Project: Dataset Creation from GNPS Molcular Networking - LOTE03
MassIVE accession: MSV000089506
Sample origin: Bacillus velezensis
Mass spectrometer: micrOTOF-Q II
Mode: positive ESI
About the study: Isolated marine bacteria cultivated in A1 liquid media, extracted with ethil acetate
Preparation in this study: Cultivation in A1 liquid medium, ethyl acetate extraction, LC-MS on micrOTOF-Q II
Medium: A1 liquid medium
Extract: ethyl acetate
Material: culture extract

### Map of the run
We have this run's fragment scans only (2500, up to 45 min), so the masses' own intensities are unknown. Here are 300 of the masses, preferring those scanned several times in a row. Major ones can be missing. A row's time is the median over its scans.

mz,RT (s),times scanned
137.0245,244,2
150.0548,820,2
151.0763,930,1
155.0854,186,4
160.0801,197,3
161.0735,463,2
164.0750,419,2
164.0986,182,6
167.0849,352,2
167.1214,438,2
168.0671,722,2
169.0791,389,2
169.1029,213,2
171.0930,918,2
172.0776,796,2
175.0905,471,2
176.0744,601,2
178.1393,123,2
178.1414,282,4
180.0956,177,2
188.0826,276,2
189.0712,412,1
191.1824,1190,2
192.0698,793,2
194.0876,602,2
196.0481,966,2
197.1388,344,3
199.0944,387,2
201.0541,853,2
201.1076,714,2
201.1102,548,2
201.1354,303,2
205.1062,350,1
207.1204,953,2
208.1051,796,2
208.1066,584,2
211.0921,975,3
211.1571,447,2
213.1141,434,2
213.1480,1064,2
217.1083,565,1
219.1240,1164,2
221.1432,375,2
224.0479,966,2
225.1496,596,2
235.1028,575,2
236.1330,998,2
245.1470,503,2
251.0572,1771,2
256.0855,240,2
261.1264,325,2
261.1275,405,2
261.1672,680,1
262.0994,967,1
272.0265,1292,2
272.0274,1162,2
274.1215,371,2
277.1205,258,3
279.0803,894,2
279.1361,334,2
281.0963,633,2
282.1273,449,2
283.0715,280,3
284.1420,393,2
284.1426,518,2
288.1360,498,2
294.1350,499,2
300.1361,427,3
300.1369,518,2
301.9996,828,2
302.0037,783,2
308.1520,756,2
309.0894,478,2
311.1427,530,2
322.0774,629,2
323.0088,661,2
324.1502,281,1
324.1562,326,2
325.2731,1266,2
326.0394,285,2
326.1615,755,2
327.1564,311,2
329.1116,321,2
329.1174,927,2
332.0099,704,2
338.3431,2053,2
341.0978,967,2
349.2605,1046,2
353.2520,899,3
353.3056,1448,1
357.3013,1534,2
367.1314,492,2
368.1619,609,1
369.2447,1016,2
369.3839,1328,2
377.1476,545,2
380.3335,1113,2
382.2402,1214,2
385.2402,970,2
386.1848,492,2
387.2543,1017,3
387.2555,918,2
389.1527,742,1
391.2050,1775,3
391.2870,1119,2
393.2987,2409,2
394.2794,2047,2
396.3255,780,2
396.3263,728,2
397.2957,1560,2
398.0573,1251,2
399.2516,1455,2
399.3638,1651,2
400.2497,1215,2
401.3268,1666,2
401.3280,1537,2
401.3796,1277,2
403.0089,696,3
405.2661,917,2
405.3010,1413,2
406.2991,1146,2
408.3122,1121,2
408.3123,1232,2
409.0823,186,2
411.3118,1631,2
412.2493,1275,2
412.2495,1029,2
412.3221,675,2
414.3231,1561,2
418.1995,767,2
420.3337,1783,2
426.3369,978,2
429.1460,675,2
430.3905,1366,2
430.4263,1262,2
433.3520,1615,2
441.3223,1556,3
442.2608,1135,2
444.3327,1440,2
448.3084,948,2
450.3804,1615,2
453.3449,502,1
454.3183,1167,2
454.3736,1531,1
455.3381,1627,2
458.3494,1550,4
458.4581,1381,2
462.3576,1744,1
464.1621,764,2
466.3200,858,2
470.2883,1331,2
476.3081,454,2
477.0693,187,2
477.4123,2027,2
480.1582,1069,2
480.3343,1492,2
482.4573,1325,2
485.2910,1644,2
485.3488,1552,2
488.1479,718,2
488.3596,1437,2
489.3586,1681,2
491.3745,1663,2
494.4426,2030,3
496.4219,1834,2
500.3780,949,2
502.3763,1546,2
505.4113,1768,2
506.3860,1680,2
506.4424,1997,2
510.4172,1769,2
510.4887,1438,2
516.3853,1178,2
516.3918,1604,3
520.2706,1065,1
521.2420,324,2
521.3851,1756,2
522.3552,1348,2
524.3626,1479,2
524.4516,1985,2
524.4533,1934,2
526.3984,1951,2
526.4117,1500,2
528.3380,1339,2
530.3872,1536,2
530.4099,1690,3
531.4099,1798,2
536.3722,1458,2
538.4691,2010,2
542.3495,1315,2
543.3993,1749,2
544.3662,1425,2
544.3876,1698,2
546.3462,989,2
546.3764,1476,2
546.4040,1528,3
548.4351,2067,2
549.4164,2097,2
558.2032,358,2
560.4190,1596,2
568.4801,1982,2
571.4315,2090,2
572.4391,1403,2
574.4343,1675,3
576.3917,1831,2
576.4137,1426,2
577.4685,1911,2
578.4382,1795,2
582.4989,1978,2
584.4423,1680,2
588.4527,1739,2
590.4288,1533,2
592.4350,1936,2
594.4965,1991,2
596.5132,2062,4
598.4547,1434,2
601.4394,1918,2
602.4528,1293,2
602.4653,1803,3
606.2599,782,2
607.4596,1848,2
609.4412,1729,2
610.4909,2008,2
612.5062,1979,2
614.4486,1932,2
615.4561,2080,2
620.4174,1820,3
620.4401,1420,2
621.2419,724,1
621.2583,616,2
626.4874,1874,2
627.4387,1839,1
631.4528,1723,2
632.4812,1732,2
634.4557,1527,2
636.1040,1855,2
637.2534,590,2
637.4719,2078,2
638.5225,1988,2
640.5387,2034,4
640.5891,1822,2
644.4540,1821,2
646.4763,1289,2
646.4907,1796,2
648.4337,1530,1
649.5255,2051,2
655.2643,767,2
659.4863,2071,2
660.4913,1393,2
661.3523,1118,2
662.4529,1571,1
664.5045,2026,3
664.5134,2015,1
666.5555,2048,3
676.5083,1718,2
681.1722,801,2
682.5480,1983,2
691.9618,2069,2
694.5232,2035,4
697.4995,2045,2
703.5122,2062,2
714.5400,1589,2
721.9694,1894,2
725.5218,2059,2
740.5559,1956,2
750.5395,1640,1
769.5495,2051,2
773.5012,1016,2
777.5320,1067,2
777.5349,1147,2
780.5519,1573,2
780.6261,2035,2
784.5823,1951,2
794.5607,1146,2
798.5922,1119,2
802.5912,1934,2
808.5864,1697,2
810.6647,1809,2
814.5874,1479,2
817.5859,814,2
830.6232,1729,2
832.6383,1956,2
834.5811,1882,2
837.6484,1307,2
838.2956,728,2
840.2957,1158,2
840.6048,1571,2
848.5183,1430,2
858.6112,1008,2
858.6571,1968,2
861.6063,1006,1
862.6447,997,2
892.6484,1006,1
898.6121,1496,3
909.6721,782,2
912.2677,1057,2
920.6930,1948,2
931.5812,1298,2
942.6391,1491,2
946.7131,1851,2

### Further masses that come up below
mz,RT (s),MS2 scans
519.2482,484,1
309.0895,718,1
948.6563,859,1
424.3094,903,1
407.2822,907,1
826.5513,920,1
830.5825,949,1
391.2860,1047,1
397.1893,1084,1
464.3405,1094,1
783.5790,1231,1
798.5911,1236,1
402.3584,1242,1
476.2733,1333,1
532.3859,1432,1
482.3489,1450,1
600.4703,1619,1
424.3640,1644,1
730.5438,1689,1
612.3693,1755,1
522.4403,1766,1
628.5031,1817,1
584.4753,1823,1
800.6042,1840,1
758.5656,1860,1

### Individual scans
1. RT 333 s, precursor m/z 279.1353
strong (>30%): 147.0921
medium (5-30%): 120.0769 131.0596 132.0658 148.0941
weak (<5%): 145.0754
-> [M+H]+ of C14H18N2O4, probably alpha-ribazole, Cc1cc2ncn(C3OC(CO)C(O)C3O)c2cc1C. (p = 0.81). Likely class: Nucleoside and nucleotide analogues.
Annotated peaks: 131.0596: C8H7N2+; 132.0658: C5H10NO3+; 147.0921: C9H11N2+ (piece *n1cnc2cc(C)c(C)cc21)
Structure candidates for C14H18N2O4 [M+H]+, most likely first: alpha-ribazole, Cc1cc2ncn(C3OC(CO)C(O)C3O)c2cc1C: 0.81; none of these: 0.19

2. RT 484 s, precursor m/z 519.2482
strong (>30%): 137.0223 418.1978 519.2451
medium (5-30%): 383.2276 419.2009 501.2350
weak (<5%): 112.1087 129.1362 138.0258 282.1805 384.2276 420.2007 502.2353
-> [M+H]+ of C25H34N4O8; a weak lead is CC(O)C(N)C(=O)N(CCCCNC(=O)c1cccc(O)c1O)CCCNC(=O)c1cccc(O)c1O or something close to it. (p = 0.51). Likely class: Benzene and substituted derivatives.
Annotated peaks: 383.2276: C18H31N4O5+; 418.1978: C21H28N3O6+; 501.2350: C25H33N4O7+ (H2O lost); 519.2451: precursor
Structure candidates for C25H34N4O8 [M+H]+, most likely first: CC(O)C(N)C(=O)N(CCCCNC(=O)c1cccc(O)c1O)CCCNC(=O)c1cccc(O)c1O: 0.36; none of these: 0.64

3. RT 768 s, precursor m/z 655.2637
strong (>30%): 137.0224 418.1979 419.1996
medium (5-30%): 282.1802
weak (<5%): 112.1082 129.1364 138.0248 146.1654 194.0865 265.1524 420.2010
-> [M+H]+ of C32H38N4O11; a weak lead is CC(O)C(NC(=O)c1cccc(O)c1O)C(=O)N(CCCCNC(=O)c1cccc(O)c1O)CCCNC(=O)c1cccc(O)c1O or something close to it. (p = 0.51). Likely class: Benzene and substituted derivatives.
Annotated peaks: 282.1802: C14H24N3O3+; 418.1979: C21H28N3O6+
Structure candidates for C32H38N4O11 [M+H]+, most likely first: CC(O)C(NC(=O)c1cccc(O)c1O)C(=O)N(CCCCNC(=O)c1cccc(O)c1O)CCCNC(=O)c1cccc(O)c1O: 0.37; O=C(NC(C(=O)N(CCCCNC(=O)c1cccc(O)c1O)CCCNC(=O)c1cccc(O)c1O)C(O)CO)c1ccccc1O (in silico): 0.04; none of these: 0.59

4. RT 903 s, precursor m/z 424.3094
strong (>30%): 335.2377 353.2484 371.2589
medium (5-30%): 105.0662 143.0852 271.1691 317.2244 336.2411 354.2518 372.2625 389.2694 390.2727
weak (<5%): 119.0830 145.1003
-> Likely 7-Ketodeoxycholic acid, CC(CCC(=O)O)C1CCC2C3C(=O)CC4CC(O)CCC4(C)C3CC(O)C12C or a close isomer (C24H38O5, [M+NH4]+). (p = 0.85). Likely class: Steroids and steroid derivatives.
Annotated peaks: 143.0852: C11H11+; 145.1003: C11H13+; 335.2377: C24H31O+; 353.2484: C24H33O2+; 371.2589: C24H35O3+ (2 H2O + NH3 lost); 389.2694: C24H37O4+ (H2O + NH3 lost)
Structure candidates for C24H38O5 [M+NH4]+, most likely first: 7-Ketodeoxycholic acid, CC(CCC(=O)O)C1CCC2C3C(=O)CC4CC(O)CCC4(C)C3CC(O)C12C: 0.47; none of these: 0.53

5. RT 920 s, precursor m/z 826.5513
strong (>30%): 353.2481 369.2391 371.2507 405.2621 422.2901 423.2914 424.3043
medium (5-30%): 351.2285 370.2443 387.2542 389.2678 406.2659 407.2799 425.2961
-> [2M+NH4]+ of C24H36O5; a weak lead is 3a-7,12-diketo-cholanic-acid, CC(CCC(=O)O)C1CCC2C3C(=O)CC4CC(O)CCC4(C)C3CC(=O)C12C or something close to it. (p = 0.64). Likely class: Steroids and steroid derivatives. This ion alone may not settle the call.
Annotated peaks: 353.2481: C24H33O2+; 387.2542: C24H35O4+; 389.2678: C24H37O4+; 405.2621: C24H37O5+; 407.2799: C24H39O5+; 422.2901: C24H40NO5+; 424.3043: C24H42NO5+

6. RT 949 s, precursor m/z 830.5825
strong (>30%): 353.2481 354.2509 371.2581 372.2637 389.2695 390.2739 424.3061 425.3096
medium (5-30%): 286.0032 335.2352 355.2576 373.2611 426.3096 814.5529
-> [2M+NH4]+ of C24H38O5; best candidate, uncertain: 7-Ketodeoxycholic acid, CC(CCC(=O)O)C1CCC2C3C(=O)CC4CC(O)CCC4(C)C3CC(O)C12C. (p = 0.52). Likely class: Steroids and steroid derivatives. This ion alone may not settle the call.
Annotated peaks: 335.2352: C24H31O+; 353.2481: C24H33O2+; 354.2509: C16H36NO7+; 371.2581: C24H35O3+; 372.2637: C24H36O3+•; 389.2695: C24H37O4+; 390.2739: C24H38O4+•; 424.3061: C24H42NO5+; 425.3096: C21H45O8+; 814.5529: C47H76NO10+ (CH4 lost)

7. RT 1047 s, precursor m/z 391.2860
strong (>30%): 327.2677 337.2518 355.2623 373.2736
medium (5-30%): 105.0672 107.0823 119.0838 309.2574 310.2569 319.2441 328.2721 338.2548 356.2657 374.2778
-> Likely cholic acid, CC(CCC(=O)O)C1CCC2C3C(O)CC4CC(O)CCC4(C)C3CC(O)C12C or a close isomer (C24H40O5, [M+H-H2O]+). (p = 0.72). Likely class: Steroids and steroid derivatives.
Annotated peaks: 309.2574: C23H33+; 319.2441: C24H31+; 327.2677: C23H35O+ (CH2O2 + H2O lost); 337.2518: C24H33O+ (3 H2O lost); 355.2623: C24H35O2+ (2 H2O lost); 373.2736: C24H37O3+ (H2O lost)

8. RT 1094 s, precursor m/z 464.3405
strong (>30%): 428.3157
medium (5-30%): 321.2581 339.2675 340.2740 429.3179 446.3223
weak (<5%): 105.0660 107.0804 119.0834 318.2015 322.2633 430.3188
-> Likely CC(CCC(=O)NCCC(=O)O)C1CCC2C3CCC4CC(O)CCC4(C)C3CC(O)C12C or a close isomer (C27H45NO5, [M+H]+). (p = 0.74). Likely class: Steroids and steroid derivatives.
Annotated peaks: 321.2581: C24H33+; 339.2675: C24H35O+; 428.3157: C27H42NO3+ (2 H2O lost)

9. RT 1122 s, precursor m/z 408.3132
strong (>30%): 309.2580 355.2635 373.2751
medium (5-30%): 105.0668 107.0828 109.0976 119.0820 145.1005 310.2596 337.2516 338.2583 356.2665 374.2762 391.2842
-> Formula C24H38O4, ion [M+NH4]+. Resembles 12-Ketolithocholic acid (CC(CCC(=O)O)C1CCC2C3CCC4CC(O)CCC4(C)C3CC(=O)C12C) but not peak for peak; possibly an isomer. Compound class: Steroids and steroid derivatives.
Annotated peaks: 309.2580: C23H33+; 337.2516: C24H33O+; 355.2635: C24H35O2+ (2 H2O + NH3 lost); 373.2751: C24H37O3+ (H2O + NH3 lost); 391.2842: C24H39O4+ (NH3 lost)

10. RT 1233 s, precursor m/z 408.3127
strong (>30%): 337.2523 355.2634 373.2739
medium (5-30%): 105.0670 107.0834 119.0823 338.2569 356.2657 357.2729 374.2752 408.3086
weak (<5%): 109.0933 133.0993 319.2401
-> [M+NH4]+ of C24H38O4; a weak lead is 7alpha-hydroxy-3-oxo-5beta-cholan-24-oate, CC(CCC(=O)O)C1CCC2C3C(O)CC4CC(=O)CCC4(C)C3CCC12C or something close to it. (p = 0.64). Likely class: Steroids and steroid derivatives. This scan alone may not settle the call.
Annotated peaks: 337.2523: C24H33O+; 355.2634: C24H35O2+ (2 H2O + NH3 lost); 373.2739: C24H37O3+ (H2O + NH3 lost); 408.3086: precursor

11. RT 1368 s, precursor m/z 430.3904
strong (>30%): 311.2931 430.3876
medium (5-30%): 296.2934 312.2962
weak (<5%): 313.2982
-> [M]+ of C25H52NO4; a weak lead is bis(2-hydroxyethyl)-methyl-(2-octadecanoyloxyethyl)azanium, CCCCCCCCCCCCCCCCCC(=O)OCC[N+](C)(CCO)CCO or something close to it. (p = 0.62).
Annotated peaks: 296.2934: C19H38NO+; 311.2931: C20H39O2+; 430.3876: precursor

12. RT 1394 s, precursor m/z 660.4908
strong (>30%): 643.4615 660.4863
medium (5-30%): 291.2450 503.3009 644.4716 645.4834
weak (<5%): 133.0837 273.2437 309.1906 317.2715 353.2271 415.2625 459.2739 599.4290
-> [M+NH4]+ of C32H66O12; a weak lead is CCCCCCCCCCOCCOCCOCCOCCOCCOCCOCCOCCOCCOCCOCCO or something close to it. (p = 0.53). Likely class: Organooxygen compounds. This scan alone may not settle the call.
Annotated peaks: 273.2437: C16H33O3+; 309.1906: C14H29O7+; 643.4615: C32H67O12+ (NH3 lost); 660.4863: precursor

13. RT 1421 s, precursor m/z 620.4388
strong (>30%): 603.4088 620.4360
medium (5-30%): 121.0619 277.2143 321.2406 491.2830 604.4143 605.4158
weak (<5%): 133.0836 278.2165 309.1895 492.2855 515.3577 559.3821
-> [M+NH4]+ of C32H58O10; best candidate, uncertain: Igepal CA, CC(C)(C)CC(C)(C)c1ccc(OCCOCCOCCOCCOCCOCCOCCOCCOCCO)cc1. (p = 0.52).
Annotated peaks: 309.1895: C14H29O7+; 321.2406: C20H33O3+; 491.2830: C24H43O10+; 603.4088: C32H59O10+ (NH3 lost); 620.4360: precursor
Structure candidates for C32H58O10 [M+NH4]+, most likely first: Igepal CA, CC(C)(C)CC(C)(C)c1ccc(OCCOCCOCCOCCOCCOCCOCCOCCOCCO)cc1: 0.52; none of these: 0.48

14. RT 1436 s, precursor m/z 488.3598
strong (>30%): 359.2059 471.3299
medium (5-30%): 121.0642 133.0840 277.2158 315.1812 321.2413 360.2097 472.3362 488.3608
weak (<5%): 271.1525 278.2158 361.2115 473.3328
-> [M+NH4]+ of C26H46O7, probably CC(C)(C)CC(C)(C)c1ccc(OCCOCCOCCOCCOCCOCCO)cc1. (p = 0.74). Likely class: Benzene and substituted derivatives.
Annotated peaks: 121.0642: C8H9O+; 271.1525: C14H23O5+; 315.1812: C16H27O6+; 359.2059: C18H31O7+ (piece *c1ccc(OCCOCCOCCOCCOCCOCCO)cc1); 471.3299: C26H47O7+ (NH3 lost); 488.3608: precursor
Structure candidates for C26H46O7 [M+NH4]+, most likely first: CC(C)(C)CC(C)(C)c1ccc(OCCOCCOCCOCCOCCOCCO)cc1: 0.74; none of these: 0.26

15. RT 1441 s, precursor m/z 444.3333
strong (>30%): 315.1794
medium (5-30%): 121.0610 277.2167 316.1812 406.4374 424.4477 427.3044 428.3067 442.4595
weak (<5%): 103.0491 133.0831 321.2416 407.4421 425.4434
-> [M+NH4]+ of C24H42O6, probably CC(C)(C)CC(C)(C)c1ccc(OCCOCCOCCOCCOCCO)cc1. (p = 0.73).
Annotated peaks: 315.1794: C16H27O6+ (piece *c1ccc(OCCOCCOCCOCCOCCO)cc1); 427.3044: C24H43O6+ (NH3 lost)
Structure candidates for C24H42O6 [M+NH4]+, most likely first: CC(C)(C)CC(C)(C)c1ccc(OCCOCCOCCOCCOCCO)cc1: 0.73; none of these: 0.27

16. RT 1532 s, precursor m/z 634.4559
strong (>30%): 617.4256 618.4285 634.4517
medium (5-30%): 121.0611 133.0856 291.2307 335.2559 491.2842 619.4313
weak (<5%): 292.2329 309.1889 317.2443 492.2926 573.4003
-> Likely Nonoxynol-9, CCCCCCCCCc1ccc(OCCOCCOCCOCCOCCOCCOCCOCCOCCO)cc1 or a close isomer (C33H60O10, [M+NH4]+). (p = 0.84).
Annotated peaks: 133.0856: C6H13O3+; 291.2307: C19H31O2+; 335.2559: C21H35O3+; 491.2842: C24H43O10+; 617.4256: C33H61O10+ (NH3 lost); 634.4517: precursor
Structure candidates for C33H60O10 [M+NH4]+, most likely first: Nonoxynol-9, CCCCCCCCCc1ccc(OCCOCCOCCOCCOCCOCCOCCOCCOCCO)cc1: 0.47; CCC(C)CCC(CC)c1ccc(OCCOCCOCCOCCOCCOCCOCCOCCOCCO)cc1: 0.08; CCC(C)CC(C)(CC)c1ccc(OCCOCCOCCOCCOCCOCCOCCOCCOCCO)cc1: 0.07; CCCCCCC(C)(C)c1ccc(OCCOCCOCCOCCOCCOCCOCCOCCOCCO)cc1: 0.03; none of these: 0.35

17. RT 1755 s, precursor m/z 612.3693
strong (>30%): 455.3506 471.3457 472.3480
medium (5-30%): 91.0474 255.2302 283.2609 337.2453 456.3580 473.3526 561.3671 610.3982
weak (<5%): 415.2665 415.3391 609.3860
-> Fragments are those of a phosphatidylethanolamine. Mass fits PE 27:5, C32H54NO8P, as [M+H]+. Sum composition; the individual chains are not resolved.
Annotated peaks: 255.2302: C16H31O2+; 415.3391: C31H43+; 456.3580: C26H51NO3P+

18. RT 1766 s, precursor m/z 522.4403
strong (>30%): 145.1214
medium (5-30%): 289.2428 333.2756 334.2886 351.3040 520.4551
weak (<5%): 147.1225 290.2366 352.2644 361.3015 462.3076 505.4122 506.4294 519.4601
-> [M+NH4]+ of C28H56O7; best candidate, uncertain: 1,6,11,16,21,26,31-heptaoxacyclopentatriacontane, C1CCOCCCCOCCCCOCCCCOCCCCOCCCCOCCCCOC1. This scan alone may not settle the call. (p = 0.54).
Annotated peaks: 145.1214: C8H17O2+
Structure candidates for C28H56O7 [M+NH4]+, most likely first: 1,6,11,16,21,26,31-heptaoxacyclopentatriacontane, C1CCOCCCCOCCCCOCCCCOCCCCOCCCCOCCCCOC1: 0.54; none of these: 0.46

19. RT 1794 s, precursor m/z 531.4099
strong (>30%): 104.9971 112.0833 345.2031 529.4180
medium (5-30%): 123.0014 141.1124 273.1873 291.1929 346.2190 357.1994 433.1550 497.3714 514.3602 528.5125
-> Likely CCCCCCCCCCCCOC(=O)CCSCCC(=O)OCCCCCCC(O)CCCCC or a close isomer (C30H58O5S, [M+H]+).

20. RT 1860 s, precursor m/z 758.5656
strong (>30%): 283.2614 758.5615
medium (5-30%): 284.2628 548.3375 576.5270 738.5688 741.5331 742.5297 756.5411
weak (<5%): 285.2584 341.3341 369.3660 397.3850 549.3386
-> [M+NH4]+ of C38H76O13; a weak lead is CCCCCCCCCCCCCCCC(=O)OCCOCCOCCOCCOCCOCCOCCOCCOCCOCCOCCO or something close to it. This scan alone may not settle the call. (p = 0.63).
Annotated peaks: 283.2614: C18H35O2+; 285.2584: C21H33+; 741.5331: C38H77O13+ (NH3 lost); 742.5297: C37H76NO13+ (CH4 lost); 758.5615: precursor

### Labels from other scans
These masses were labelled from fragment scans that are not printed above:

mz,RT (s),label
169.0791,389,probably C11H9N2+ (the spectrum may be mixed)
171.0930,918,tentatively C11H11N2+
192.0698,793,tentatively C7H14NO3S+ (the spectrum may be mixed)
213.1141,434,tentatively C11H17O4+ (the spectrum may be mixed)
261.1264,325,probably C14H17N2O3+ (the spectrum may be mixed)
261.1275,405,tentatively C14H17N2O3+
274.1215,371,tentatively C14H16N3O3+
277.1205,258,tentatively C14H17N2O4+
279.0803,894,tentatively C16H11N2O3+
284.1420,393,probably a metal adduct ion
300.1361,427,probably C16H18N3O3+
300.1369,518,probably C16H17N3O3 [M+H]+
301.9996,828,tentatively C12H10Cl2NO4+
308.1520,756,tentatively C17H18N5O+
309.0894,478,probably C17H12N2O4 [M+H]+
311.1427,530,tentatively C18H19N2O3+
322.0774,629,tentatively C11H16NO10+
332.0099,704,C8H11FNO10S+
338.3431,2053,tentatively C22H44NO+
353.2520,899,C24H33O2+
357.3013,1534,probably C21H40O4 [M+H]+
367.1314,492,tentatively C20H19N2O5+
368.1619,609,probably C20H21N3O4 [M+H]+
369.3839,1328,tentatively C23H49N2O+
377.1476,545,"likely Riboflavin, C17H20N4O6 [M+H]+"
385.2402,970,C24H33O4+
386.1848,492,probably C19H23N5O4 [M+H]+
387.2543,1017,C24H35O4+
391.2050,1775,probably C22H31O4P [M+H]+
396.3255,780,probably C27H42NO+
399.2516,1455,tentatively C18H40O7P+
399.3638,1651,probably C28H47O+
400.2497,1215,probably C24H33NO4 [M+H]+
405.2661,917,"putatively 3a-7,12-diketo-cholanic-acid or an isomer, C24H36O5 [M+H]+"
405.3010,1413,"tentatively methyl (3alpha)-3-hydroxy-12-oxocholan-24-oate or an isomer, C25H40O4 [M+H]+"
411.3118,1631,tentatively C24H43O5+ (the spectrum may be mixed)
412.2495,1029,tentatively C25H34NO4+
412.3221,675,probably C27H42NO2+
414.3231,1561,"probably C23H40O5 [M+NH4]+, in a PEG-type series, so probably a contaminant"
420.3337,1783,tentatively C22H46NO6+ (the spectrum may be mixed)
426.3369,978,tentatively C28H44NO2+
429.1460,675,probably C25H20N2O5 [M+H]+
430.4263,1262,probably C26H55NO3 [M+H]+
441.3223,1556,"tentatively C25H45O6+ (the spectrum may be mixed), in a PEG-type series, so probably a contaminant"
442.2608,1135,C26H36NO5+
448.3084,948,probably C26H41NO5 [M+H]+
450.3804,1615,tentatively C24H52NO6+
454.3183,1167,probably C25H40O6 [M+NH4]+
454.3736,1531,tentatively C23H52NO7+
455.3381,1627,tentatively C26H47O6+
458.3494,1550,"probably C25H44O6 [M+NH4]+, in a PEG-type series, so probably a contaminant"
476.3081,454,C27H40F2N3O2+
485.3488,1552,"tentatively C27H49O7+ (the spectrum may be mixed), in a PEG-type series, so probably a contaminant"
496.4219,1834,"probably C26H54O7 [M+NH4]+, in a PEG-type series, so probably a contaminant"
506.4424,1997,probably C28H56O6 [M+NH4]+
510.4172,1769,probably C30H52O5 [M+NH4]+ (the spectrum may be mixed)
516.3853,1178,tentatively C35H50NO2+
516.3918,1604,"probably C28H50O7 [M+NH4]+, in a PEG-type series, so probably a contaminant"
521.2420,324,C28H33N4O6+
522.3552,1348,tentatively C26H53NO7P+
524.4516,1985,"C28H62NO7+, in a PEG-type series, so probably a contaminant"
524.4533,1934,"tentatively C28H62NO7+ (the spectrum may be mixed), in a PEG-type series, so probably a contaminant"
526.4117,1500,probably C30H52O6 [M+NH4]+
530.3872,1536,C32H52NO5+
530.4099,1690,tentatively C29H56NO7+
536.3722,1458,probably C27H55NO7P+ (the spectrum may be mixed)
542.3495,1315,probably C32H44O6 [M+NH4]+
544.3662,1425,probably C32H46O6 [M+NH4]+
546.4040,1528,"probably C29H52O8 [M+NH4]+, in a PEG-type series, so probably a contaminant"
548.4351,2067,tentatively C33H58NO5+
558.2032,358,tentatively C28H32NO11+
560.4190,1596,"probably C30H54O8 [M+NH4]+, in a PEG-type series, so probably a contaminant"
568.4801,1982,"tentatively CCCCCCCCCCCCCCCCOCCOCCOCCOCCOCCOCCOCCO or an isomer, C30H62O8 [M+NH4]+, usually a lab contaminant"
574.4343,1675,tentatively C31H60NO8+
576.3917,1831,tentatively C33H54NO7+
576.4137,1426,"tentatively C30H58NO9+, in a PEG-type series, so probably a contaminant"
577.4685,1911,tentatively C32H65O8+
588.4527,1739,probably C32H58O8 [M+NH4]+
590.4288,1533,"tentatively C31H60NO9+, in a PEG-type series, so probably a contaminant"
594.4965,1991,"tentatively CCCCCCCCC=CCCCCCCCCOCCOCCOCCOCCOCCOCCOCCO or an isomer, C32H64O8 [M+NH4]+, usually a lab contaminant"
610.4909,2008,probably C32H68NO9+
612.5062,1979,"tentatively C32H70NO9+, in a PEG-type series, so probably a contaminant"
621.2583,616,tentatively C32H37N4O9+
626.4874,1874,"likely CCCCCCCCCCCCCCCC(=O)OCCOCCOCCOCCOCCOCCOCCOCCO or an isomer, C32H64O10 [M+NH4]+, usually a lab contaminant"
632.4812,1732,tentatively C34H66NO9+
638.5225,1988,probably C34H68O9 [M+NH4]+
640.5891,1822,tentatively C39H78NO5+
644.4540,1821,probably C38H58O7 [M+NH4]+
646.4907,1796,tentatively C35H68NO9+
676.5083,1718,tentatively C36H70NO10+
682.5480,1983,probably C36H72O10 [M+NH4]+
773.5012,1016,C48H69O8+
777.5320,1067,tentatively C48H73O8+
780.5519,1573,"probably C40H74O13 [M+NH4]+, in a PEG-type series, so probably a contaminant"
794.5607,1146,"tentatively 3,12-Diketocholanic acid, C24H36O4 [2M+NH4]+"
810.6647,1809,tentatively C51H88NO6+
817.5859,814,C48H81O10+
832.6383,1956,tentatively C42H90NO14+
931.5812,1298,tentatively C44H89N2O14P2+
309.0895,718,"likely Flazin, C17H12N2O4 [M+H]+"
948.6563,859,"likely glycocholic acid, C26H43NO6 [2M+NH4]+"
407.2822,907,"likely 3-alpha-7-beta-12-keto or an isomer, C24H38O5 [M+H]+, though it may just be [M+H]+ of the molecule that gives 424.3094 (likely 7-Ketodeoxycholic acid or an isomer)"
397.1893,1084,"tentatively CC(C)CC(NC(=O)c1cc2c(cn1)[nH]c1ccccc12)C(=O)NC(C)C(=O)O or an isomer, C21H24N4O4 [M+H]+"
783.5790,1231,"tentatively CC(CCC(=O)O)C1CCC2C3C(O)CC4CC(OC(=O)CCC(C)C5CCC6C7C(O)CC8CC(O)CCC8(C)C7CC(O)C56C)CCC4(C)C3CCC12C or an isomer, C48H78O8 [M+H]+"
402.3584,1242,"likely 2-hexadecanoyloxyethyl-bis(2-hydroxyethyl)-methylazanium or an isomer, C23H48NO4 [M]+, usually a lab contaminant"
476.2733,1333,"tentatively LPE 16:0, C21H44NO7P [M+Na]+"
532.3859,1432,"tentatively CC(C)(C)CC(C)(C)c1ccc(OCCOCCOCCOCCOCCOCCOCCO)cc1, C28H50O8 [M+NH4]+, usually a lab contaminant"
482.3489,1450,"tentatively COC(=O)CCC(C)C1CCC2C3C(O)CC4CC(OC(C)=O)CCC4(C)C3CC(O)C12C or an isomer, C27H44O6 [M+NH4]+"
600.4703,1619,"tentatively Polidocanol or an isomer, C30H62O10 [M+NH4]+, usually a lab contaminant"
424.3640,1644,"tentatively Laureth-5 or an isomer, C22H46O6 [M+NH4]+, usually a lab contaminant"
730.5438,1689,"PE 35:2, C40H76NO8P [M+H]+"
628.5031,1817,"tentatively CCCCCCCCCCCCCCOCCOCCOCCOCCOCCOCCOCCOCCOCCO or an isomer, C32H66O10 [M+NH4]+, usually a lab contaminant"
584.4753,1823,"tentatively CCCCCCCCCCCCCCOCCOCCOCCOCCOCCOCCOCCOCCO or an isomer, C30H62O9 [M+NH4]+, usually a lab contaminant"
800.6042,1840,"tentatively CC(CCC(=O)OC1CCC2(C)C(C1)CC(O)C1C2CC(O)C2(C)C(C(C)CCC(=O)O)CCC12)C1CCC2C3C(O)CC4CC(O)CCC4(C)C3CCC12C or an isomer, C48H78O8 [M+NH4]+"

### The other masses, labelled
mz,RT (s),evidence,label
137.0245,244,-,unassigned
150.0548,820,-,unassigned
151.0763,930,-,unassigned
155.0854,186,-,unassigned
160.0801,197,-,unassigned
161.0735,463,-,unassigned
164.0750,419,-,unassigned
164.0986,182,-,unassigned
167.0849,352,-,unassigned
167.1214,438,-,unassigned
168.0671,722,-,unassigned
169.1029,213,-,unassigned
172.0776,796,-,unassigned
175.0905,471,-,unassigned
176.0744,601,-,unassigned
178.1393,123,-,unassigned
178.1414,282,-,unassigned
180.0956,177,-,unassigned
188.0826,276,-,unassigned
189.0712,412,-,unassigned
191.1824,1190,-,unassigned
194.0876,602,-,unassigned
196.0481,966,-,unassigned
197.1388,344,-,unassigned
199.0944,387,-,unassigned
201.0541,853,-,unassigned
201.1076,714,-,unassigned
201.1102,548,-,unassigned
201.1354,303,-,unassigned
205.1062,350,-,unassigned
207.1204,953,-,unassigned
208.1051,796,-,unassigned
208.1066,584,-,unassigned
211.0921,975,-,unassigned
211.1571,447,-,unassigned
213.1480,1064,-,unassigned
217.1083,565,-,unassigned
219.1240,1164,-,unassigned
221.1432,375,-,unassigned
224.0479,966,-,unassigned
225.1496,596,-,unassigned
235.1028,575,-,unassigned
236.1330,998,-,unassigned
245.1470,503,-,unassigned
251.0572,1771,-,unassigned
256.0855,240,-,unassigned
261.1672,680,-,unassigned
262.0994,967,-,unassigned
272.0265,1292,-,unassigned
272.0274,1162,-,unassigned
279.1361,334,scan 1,"likely alpha-ribazole, C14H18N2O4 [M+H]+"
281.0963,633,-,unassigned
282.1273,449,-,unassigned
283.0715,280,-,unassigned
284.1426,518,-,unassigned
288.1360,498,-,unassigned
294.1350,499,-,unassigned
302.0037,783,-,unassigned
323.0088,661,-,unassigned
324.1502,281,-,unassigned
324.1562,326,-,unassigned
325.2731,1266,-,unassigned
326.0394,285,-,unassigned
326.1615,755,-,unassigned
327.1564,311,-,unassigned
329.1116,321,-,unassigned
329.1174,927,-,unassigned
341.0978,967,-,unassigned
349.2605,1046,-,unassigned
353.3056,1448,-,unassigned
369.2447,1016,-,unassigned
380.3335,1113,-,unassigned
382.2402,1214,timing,probably [M+H-H2O]+ of the molecule that gives 400.2497 (C24H33NO4)
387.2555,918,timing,"probably [M+H-H2O]+ of the molecule that gives 405.2661 (putatively 3a-7,12-diketo-cholanic-acid or an isomer)"
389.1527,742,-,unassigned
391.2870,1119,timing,probably [M+H]+ of the molecule that gives 408.3122 (tentatively 12-Ketolithocholic acid or an isomer)
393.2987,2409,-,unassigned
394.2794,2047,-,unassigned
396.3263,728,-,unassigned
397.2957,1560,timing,"probably [M+H]+ of the molecule that gives 414.3231 (C23H40O5), in a PEG-type series, so probably a contaminant"
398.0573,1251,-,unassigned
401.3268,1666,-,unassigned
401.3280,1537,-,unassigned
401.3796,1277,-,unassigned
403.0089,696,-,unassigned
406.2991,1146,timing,"probably [M+NH4]+ of the molecule that gives 794.5607 (tentatively 3,12-Diketocholanic acid)"
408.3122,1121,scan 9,"tentatively 12-Ketolithocholic acid or an isomer, C24H38O4 [M+NH4]+"
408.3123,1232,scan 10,"tentatively 7alpha-hydroxy-3-oxo-5beta-cholan-24-oate or an isomer, C24H38O4 [M+NH4]+"
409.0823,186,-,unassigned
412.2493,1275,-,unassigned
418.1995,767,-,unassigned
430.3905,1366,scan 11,"tentatively bis(2-hydroxyethyl)-methyl-(2-octadecanoyloxyethyl)azanium or an isomer, C25H52NO4 [M]+, usually a lab contaminant"
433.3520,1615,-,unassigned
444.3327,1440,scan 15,"likely CC(C)(C)CC(C)(C)c1ccc(OCCOCCOCCOCCOCCO)cc1, C24H42O6 [M+NH4]+, usually a lab contaminant"
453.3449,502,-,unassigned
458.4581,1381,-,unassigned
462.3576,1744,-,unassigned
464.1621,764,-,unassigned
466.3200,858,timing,probably [M+H]+ of the molecule that gives 948.6563 (likely glycocholic acid)
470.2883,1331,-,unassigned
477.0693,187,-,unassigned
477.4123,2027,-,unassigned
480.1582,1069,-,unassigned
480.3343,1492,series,"likely an ethoxylated polymer, in a series with steps of C2H4O"
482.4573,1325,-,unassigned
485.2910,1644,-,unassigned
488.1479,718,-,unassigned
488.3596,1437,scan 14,"likely CC(C)(C)CC(C)(C)c1ccc(OCCOCCOCCOCCOCCOCCO)cc1, C26H46O7 [M+NH4]+, usually a lab contaminant"
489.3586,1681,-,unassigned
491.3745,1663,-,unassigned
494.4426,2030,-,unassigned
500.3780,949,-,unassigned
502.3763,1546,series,"likely an ethoxylated polymer, in a series with steps of C2H4O"
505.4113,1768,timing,"probably [M+H]+ of the molecule that gives 522.4403 (C28H56O7), usually a lab contaminant"
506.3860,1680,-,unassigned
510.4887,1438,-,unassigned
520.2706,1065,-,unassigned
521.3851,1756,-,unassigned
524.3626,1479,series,"likely an ethoxylated polymer, in a series with steps of C2H4O"
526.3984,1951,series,"likely an ethoxylated polymer, in a series with steps of C2H4O"
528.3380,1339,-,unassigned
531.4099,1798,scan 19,"likely CCCCCCCCCCCCOC(=O)CCSCCC(=O)OCCCCCCC(O)CCCCC or an isomer, C30H58O5S [M+H]+, usually a lab contaminant"
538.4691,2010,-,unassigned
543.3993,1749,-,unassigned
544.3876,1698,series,"likely an ethoxylated polymer, in a series with steps of C2H4O"
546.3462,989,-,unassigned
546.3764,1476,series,"likely an ethoxylated polymer, in a series with steps of C2H4O"
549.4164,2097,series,"likely an ethoxylated polymer, in a series with steps of C2H4O"
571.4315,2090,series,"likely an ethoxylated polymer, in a series with steps of C2H4O"
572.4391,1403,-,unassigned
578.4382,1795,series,"likely an ethoxylated polymer, in a series with steps of C2H4O"
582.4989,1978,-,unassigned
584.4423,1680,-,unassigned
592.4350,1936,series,"likely an ethoxylated polymer, in a series with steps of C2H4O"
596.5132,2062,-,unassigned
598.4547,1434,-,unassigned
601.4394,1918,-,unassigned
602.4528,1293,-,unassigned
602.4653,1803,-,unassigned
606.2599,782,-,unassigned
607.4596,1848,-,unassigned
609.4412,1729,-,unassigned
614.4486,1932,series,"likely an ethoxylated polymer, in a series with steps of C2H4O"
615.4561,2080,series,"likely an ethoxylated polymer, in a series with steps of C2H4O"
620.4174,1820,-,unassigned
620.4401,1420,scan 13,"tentatively Igepal CA, C32H58O10 [M+NH4]+, usually a lab contaminant"
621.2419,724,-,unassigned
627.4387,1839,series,"likely an ethoxylated polymer, in a series with steps of C2H4O"
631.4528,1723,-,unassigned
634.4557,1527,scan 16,"likely Nonoxynol-9 or an isomer, C33H60O10 [M+NH4]+, usually a lab contaminant"
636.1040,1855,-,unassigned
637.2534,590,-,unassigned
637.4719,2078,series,"likely an ethoxylated polymer, in a series with steps of C2H4O"
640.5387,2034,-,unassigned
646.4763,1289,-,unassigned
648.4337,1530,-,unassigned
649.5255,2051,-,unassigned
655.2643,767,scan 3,"tentatively CC(O)C(NC(=O)c1cccc(O)c1O)C(=O)N(CCCCNC(=O)c1cccc(O)c1O)CCCNC(=O)c1cccc(O)c1O or an isomer, C32H38N4O11 [M+H]+"
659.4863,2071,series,"likely an ethoxylated polymer, in a series with steps of C2H4O"
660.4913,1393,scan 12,"tentatively CCCCCCCCCCOCCOCCOCCOCCOCCOCCOCCOCCOCCOCCOCCO or an isomer, C32H66O12 [M+NH4]+, usually a lab contaminant"
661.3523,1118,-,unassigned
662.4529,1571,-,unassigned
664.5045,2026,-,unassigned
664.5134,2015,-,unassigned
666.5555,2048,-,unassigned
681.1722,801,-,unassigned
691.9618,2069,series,"likely an ethoxylated polymer, in a series with steps of C2H4O"
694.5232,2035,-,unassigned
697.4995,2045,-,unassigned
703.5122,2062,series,"likely an ethoxylated polymer, in a series with steps of C2H4O"
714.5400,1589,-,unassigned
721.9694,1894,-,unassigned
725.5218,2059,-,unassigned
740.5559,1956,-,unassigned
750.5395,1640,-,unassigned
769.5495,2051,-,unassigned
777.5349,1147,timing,"probably [2M+H]+ of the molecule that gives 794.5607 (tentatively 3,12-Diketocholanic acid)"
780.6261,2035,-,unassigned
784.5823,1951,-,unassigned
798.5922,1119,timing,probably [2M+NH4]+ of the molecule that gives 408.3122 (tentatively 12-Ketolithocholic acid or an isomer)
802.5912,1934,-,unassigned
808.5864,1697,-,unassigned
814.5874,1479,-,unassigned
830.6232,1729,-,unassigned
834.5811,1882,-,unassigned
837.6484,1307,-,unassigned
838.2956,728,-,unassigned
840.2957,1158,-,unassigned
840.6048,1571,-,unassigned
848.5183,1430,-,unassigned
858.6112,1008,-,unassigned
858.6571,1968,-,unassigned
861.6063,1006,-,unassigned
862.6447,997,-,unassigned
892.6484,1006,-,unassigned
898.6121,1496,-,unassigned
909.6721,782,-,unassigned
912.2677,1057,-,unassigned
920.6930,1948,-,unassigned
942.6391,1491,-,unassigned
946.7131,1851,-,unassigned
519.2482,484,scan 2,"tentatively CC(O)C(N)C(=O)N(CCCCNC(=O)c1cccc(O)c1O)CCCNC(=O)c1cccc(O)c1O or an isomer, C25H34N4O8 [M+H]+"
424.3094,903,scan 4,"likely 7-Ketodeoxycholic acid or an isomer, C24H38O5 [M+NH4]+"
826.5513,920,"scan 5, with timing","probably [2M+NH4]+ of the molecule that gives 405.2661 (putatively 3a-7,12-diketo-cholanic-acid or an isomer)"
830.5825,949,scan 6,"tentatively 7-Ketodeoxycholic acid, C24H38O5 [2M+NH4]+"
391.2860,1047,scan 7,"likely cholic acid or an isomer, C24H40O5 [M+H-H2O]+"
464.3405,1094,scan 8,"likely CC(CCC(=O)NCCC(=O)O)C1CCC2C3CCC4CC(O)CCC4(C)C3CC(O)C12C or an isomer, C27H45NO5 [M+H]+"
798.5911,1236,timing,probably [2M+NH4]+ of the molecule that gives 408.3123 (tentatively 7alpha-hydroxy-3-oxo-5beta-cholan-24-oate or an isomer)
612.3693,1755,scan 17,"PE 27:5, C32H54NO8P [M+H]+"
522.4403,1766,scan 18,"tentatively 1,6,11,16,21,26,31-heptaoxacyclopentatriacontane, C28H56O7 [M+NH4]+, usually a lab contaminant"
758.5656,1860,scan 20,"tentatively CCCCCCCCCCCCCCCC(=O)OCCOCCOCCOCCOCCOCCOCCOCCOCCOCCOCCO or an isomer, C38H76O13 [M+NH4]+, usually a lab contaminant"

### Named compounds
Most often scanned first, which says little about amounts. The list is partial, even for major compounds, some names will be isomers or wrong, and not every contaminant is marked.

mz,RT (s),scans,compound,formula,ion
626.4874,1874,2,"likely CCCCCCCCCCCCCCCC(=O)OCCOCCOCCOCCOCCOCCOCCOCCO or an isomer, usually a lab contaminant",C32H64O10,[M+NH4]+
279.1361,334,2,likely alpha-ribazole,C14H18N2O4,[M+H]+
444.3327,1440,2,"likely CC(C)(C)CC(C)(C)c1ccc(OCCOCCOCCOCCOCCO)cc1, usually a lab contaminant",C24H42O6,[M+NH4]+
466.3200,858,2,likely glycocholic acid,C26H43NO6,probably [M+H]+
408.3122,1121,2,tentatively 12-Ketolithocholic acid or an isomer,C24H38O4,[M+NH4]+
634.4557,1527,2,"likely Nonoxynol-9 or an isomer, usually a lab contaminant",C33H60O10,[M+NH4]+
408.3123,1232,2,tentatively 7alpha-hydroxy-3-oxo-5beta-cholan-24-oate or an isomer,C24H38O4,[M+NH4]+
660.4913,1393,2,"tentatively CCCCCCCCCCOCCOCCOCCOCCOCCOCCOCCOCCOCCOCCOCCO or an isomer, usually a lab contaminant",C32H66O12,[M+NH4]+
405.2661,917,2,"putatively 3a-7,12-diketo-cholanic-acid or an isomer",C24H36O5,[M+H]+
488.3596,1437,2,"likely CC(C)(C)CC(C)(C)c1ccc(OCCOCCOCCOCCOCCOCCO)cc1, usually a lab contaminant",C26H46O7,[M+NH4]+
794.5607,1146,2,"tentatively 3,12-Diketocholanic acid",C24H36O4,[2M+NH4]+
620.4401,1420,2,"tentatively Igepal CA, usually a lab contaminant",C32H58O10,[M+NH4]+
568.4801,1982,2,"tentatively CCCCCCCCCCCCCCCCOCCOCCOCCOCCOCCOCCOCCO or an isomer, usually a lab contaminant",C30H62O8,[M+NH4]+
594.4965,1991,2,"tentatively CCCCCCCCC=CCCCCCCCCOCCOCCOCCOCCOCCOCCOCCO or an isomer, usually a lab contaminant",C32H64O8,[M+NH4]+
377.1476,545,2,likely Riboflavin,C17H20N4O6,[M+H]+
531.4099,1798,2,"likely CCCCCCCCCCCCOC(=O)CCSCCC(=O)OCCCCCCC(O)CCCCC or an isomer, usually a lab contaminant",C30H58O5S,[M+H]+
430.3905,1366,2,"tentatively bis(2-hydroxyethyl)-methyl-(2-octadecanoyloxyethyl)azanium or an isomer, usually a lab contaminant",C25H52NO4,[M]+
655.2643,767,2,tentatively CC(O)C(NC(=O)c1cccc(O)c1O)C(=O)N(CCCCNC(=O)c1cccc(O)c1O)CCCNC(=O)c1cccc(O)c1O or an isomer,C32H38N4O11,[M+H]+
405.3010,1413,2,tentatively methyl (3alpha)-3-hydroxy-12-oxocholan-24-oate or an isomer,C25H40O4,[M+H]+
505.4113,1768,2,"tentatively 1,6,11,16,21,26,31-heptaoxacyclopentatriacontane, usually a lab contaminant",C28H56O7,probably [M+H]+
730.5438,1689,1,PE 35:2,C40H76NO8P,[M+H]+
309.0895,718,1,likely Flazin,C17H12N2O4,[M+H]+
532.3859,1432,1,"tentatively CC(C)(C)CC(C)(C)c1ccc(OCCOCCOCCOCCOCCOCCOCCO)cc1, usually a lab contaminant",C28H50O8,[M+NH4]+
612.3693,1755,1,PE 27:5,C32H54NO8P,[M+H]+
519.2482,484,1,tentatively CC(O)C(N)C(=O)N(CCCCNC(=O)c1cccc(O)c1O)CCCNC(=O)c1cccc(O)c1O or an isomer,C25H34N4O8,[M+H]+
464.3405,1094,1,likely CC(CCC(=O)NCCC(=O)O)C1CCC2C3CCC4CC(O)CCC4(C)C3CC(O)C12C or an isomer,C27H45NO5,[M+H]+
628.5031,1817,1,"tentatively CCCCCCCCCCCCCCOCCOCCOCCOCCOCCOCCOCCOCCOCCO or an isomer, usually a lab contaminant",C32H66O10,[M+NH4]+
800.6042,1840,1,tentatively CC(CCC(=O)OC1CCC2(C)C(C1)CC(O)C1C2CC(O)C2(C)C(C(C)CCC(=O)O)CCC12)C1CCC2C3C(O)CC4CC(O)CCC4(C)C3CCC12C or an isomer,C48H78O8,[M+NH4]+
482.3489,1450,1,tentatively COC(=O)CCC(C)C1CCC2C3C(O)CC4CC(OC(C)=O)CCC4(C)C3CC(O)C12C or an isomer,C27H44O6,[M+NH4]+
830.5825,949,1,tentatively 7-Ketodeoxycholic acid,C24H38O5,[2M+NH4]+
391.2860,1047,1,likely cholic acid or an isomer,C24H40O5,[M+H-H2O]+
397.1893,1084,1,tentatively CC(C)CC(NC(=O)c1cc2c(cn1)[nH]c1ccccc12)C(=O)NC(C)C(=O)O or an isomer,C21H24N4O4,[M+H]+
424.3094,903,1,likely 7-Ketodeoxycholic acid or an isomer,C24H38O5,[M+NH4]+
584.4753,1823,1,"tentatively CCCCCCCCCCCCCCOCCOCCOCCOCCOCCOCCOCCOCCO or an isomer, usually a lab contaminant",C30H62O9,[M+NH4]+
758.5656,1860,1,"tentatively CCCCCCCCCCCCCCCC(=O)OCCOCCOCCOCCOCCOCCOCCOCCOCCOCCOCCO or an isomer, usually a lab contaminant",C38H76O13,[M+NH4]+
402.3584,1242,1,"likely 2-hexadecanoyloxyethyl-bis(2-hydroxyethyl)-methylazanium or an isomer, usually a lab contaminant",C23H48NO4,[M]+
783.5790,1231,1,tentatively CC(CCC(=O)O)C1CCC2C3C(O)CC4CC(OC(=O)CCC(C)C5CCC6C7C(O)CC8CC(O)CCC8(C)C7CC(O)C56C)CCC4(C)C3CCC12C or an isomer,C48H78O8,[M+H]+
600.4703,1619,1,"tentatively Polidocanol or an isomer, usually a lab contaminant",C30H62O10,[M+NH4]+
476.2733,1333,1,tentatively LPE 16:0,C21H44NO7P,[M+Na]+
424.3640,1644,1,"tentatively Laureth-5 or an isomer, usually a lab contaminant",C22H46O6,[M+NH4]+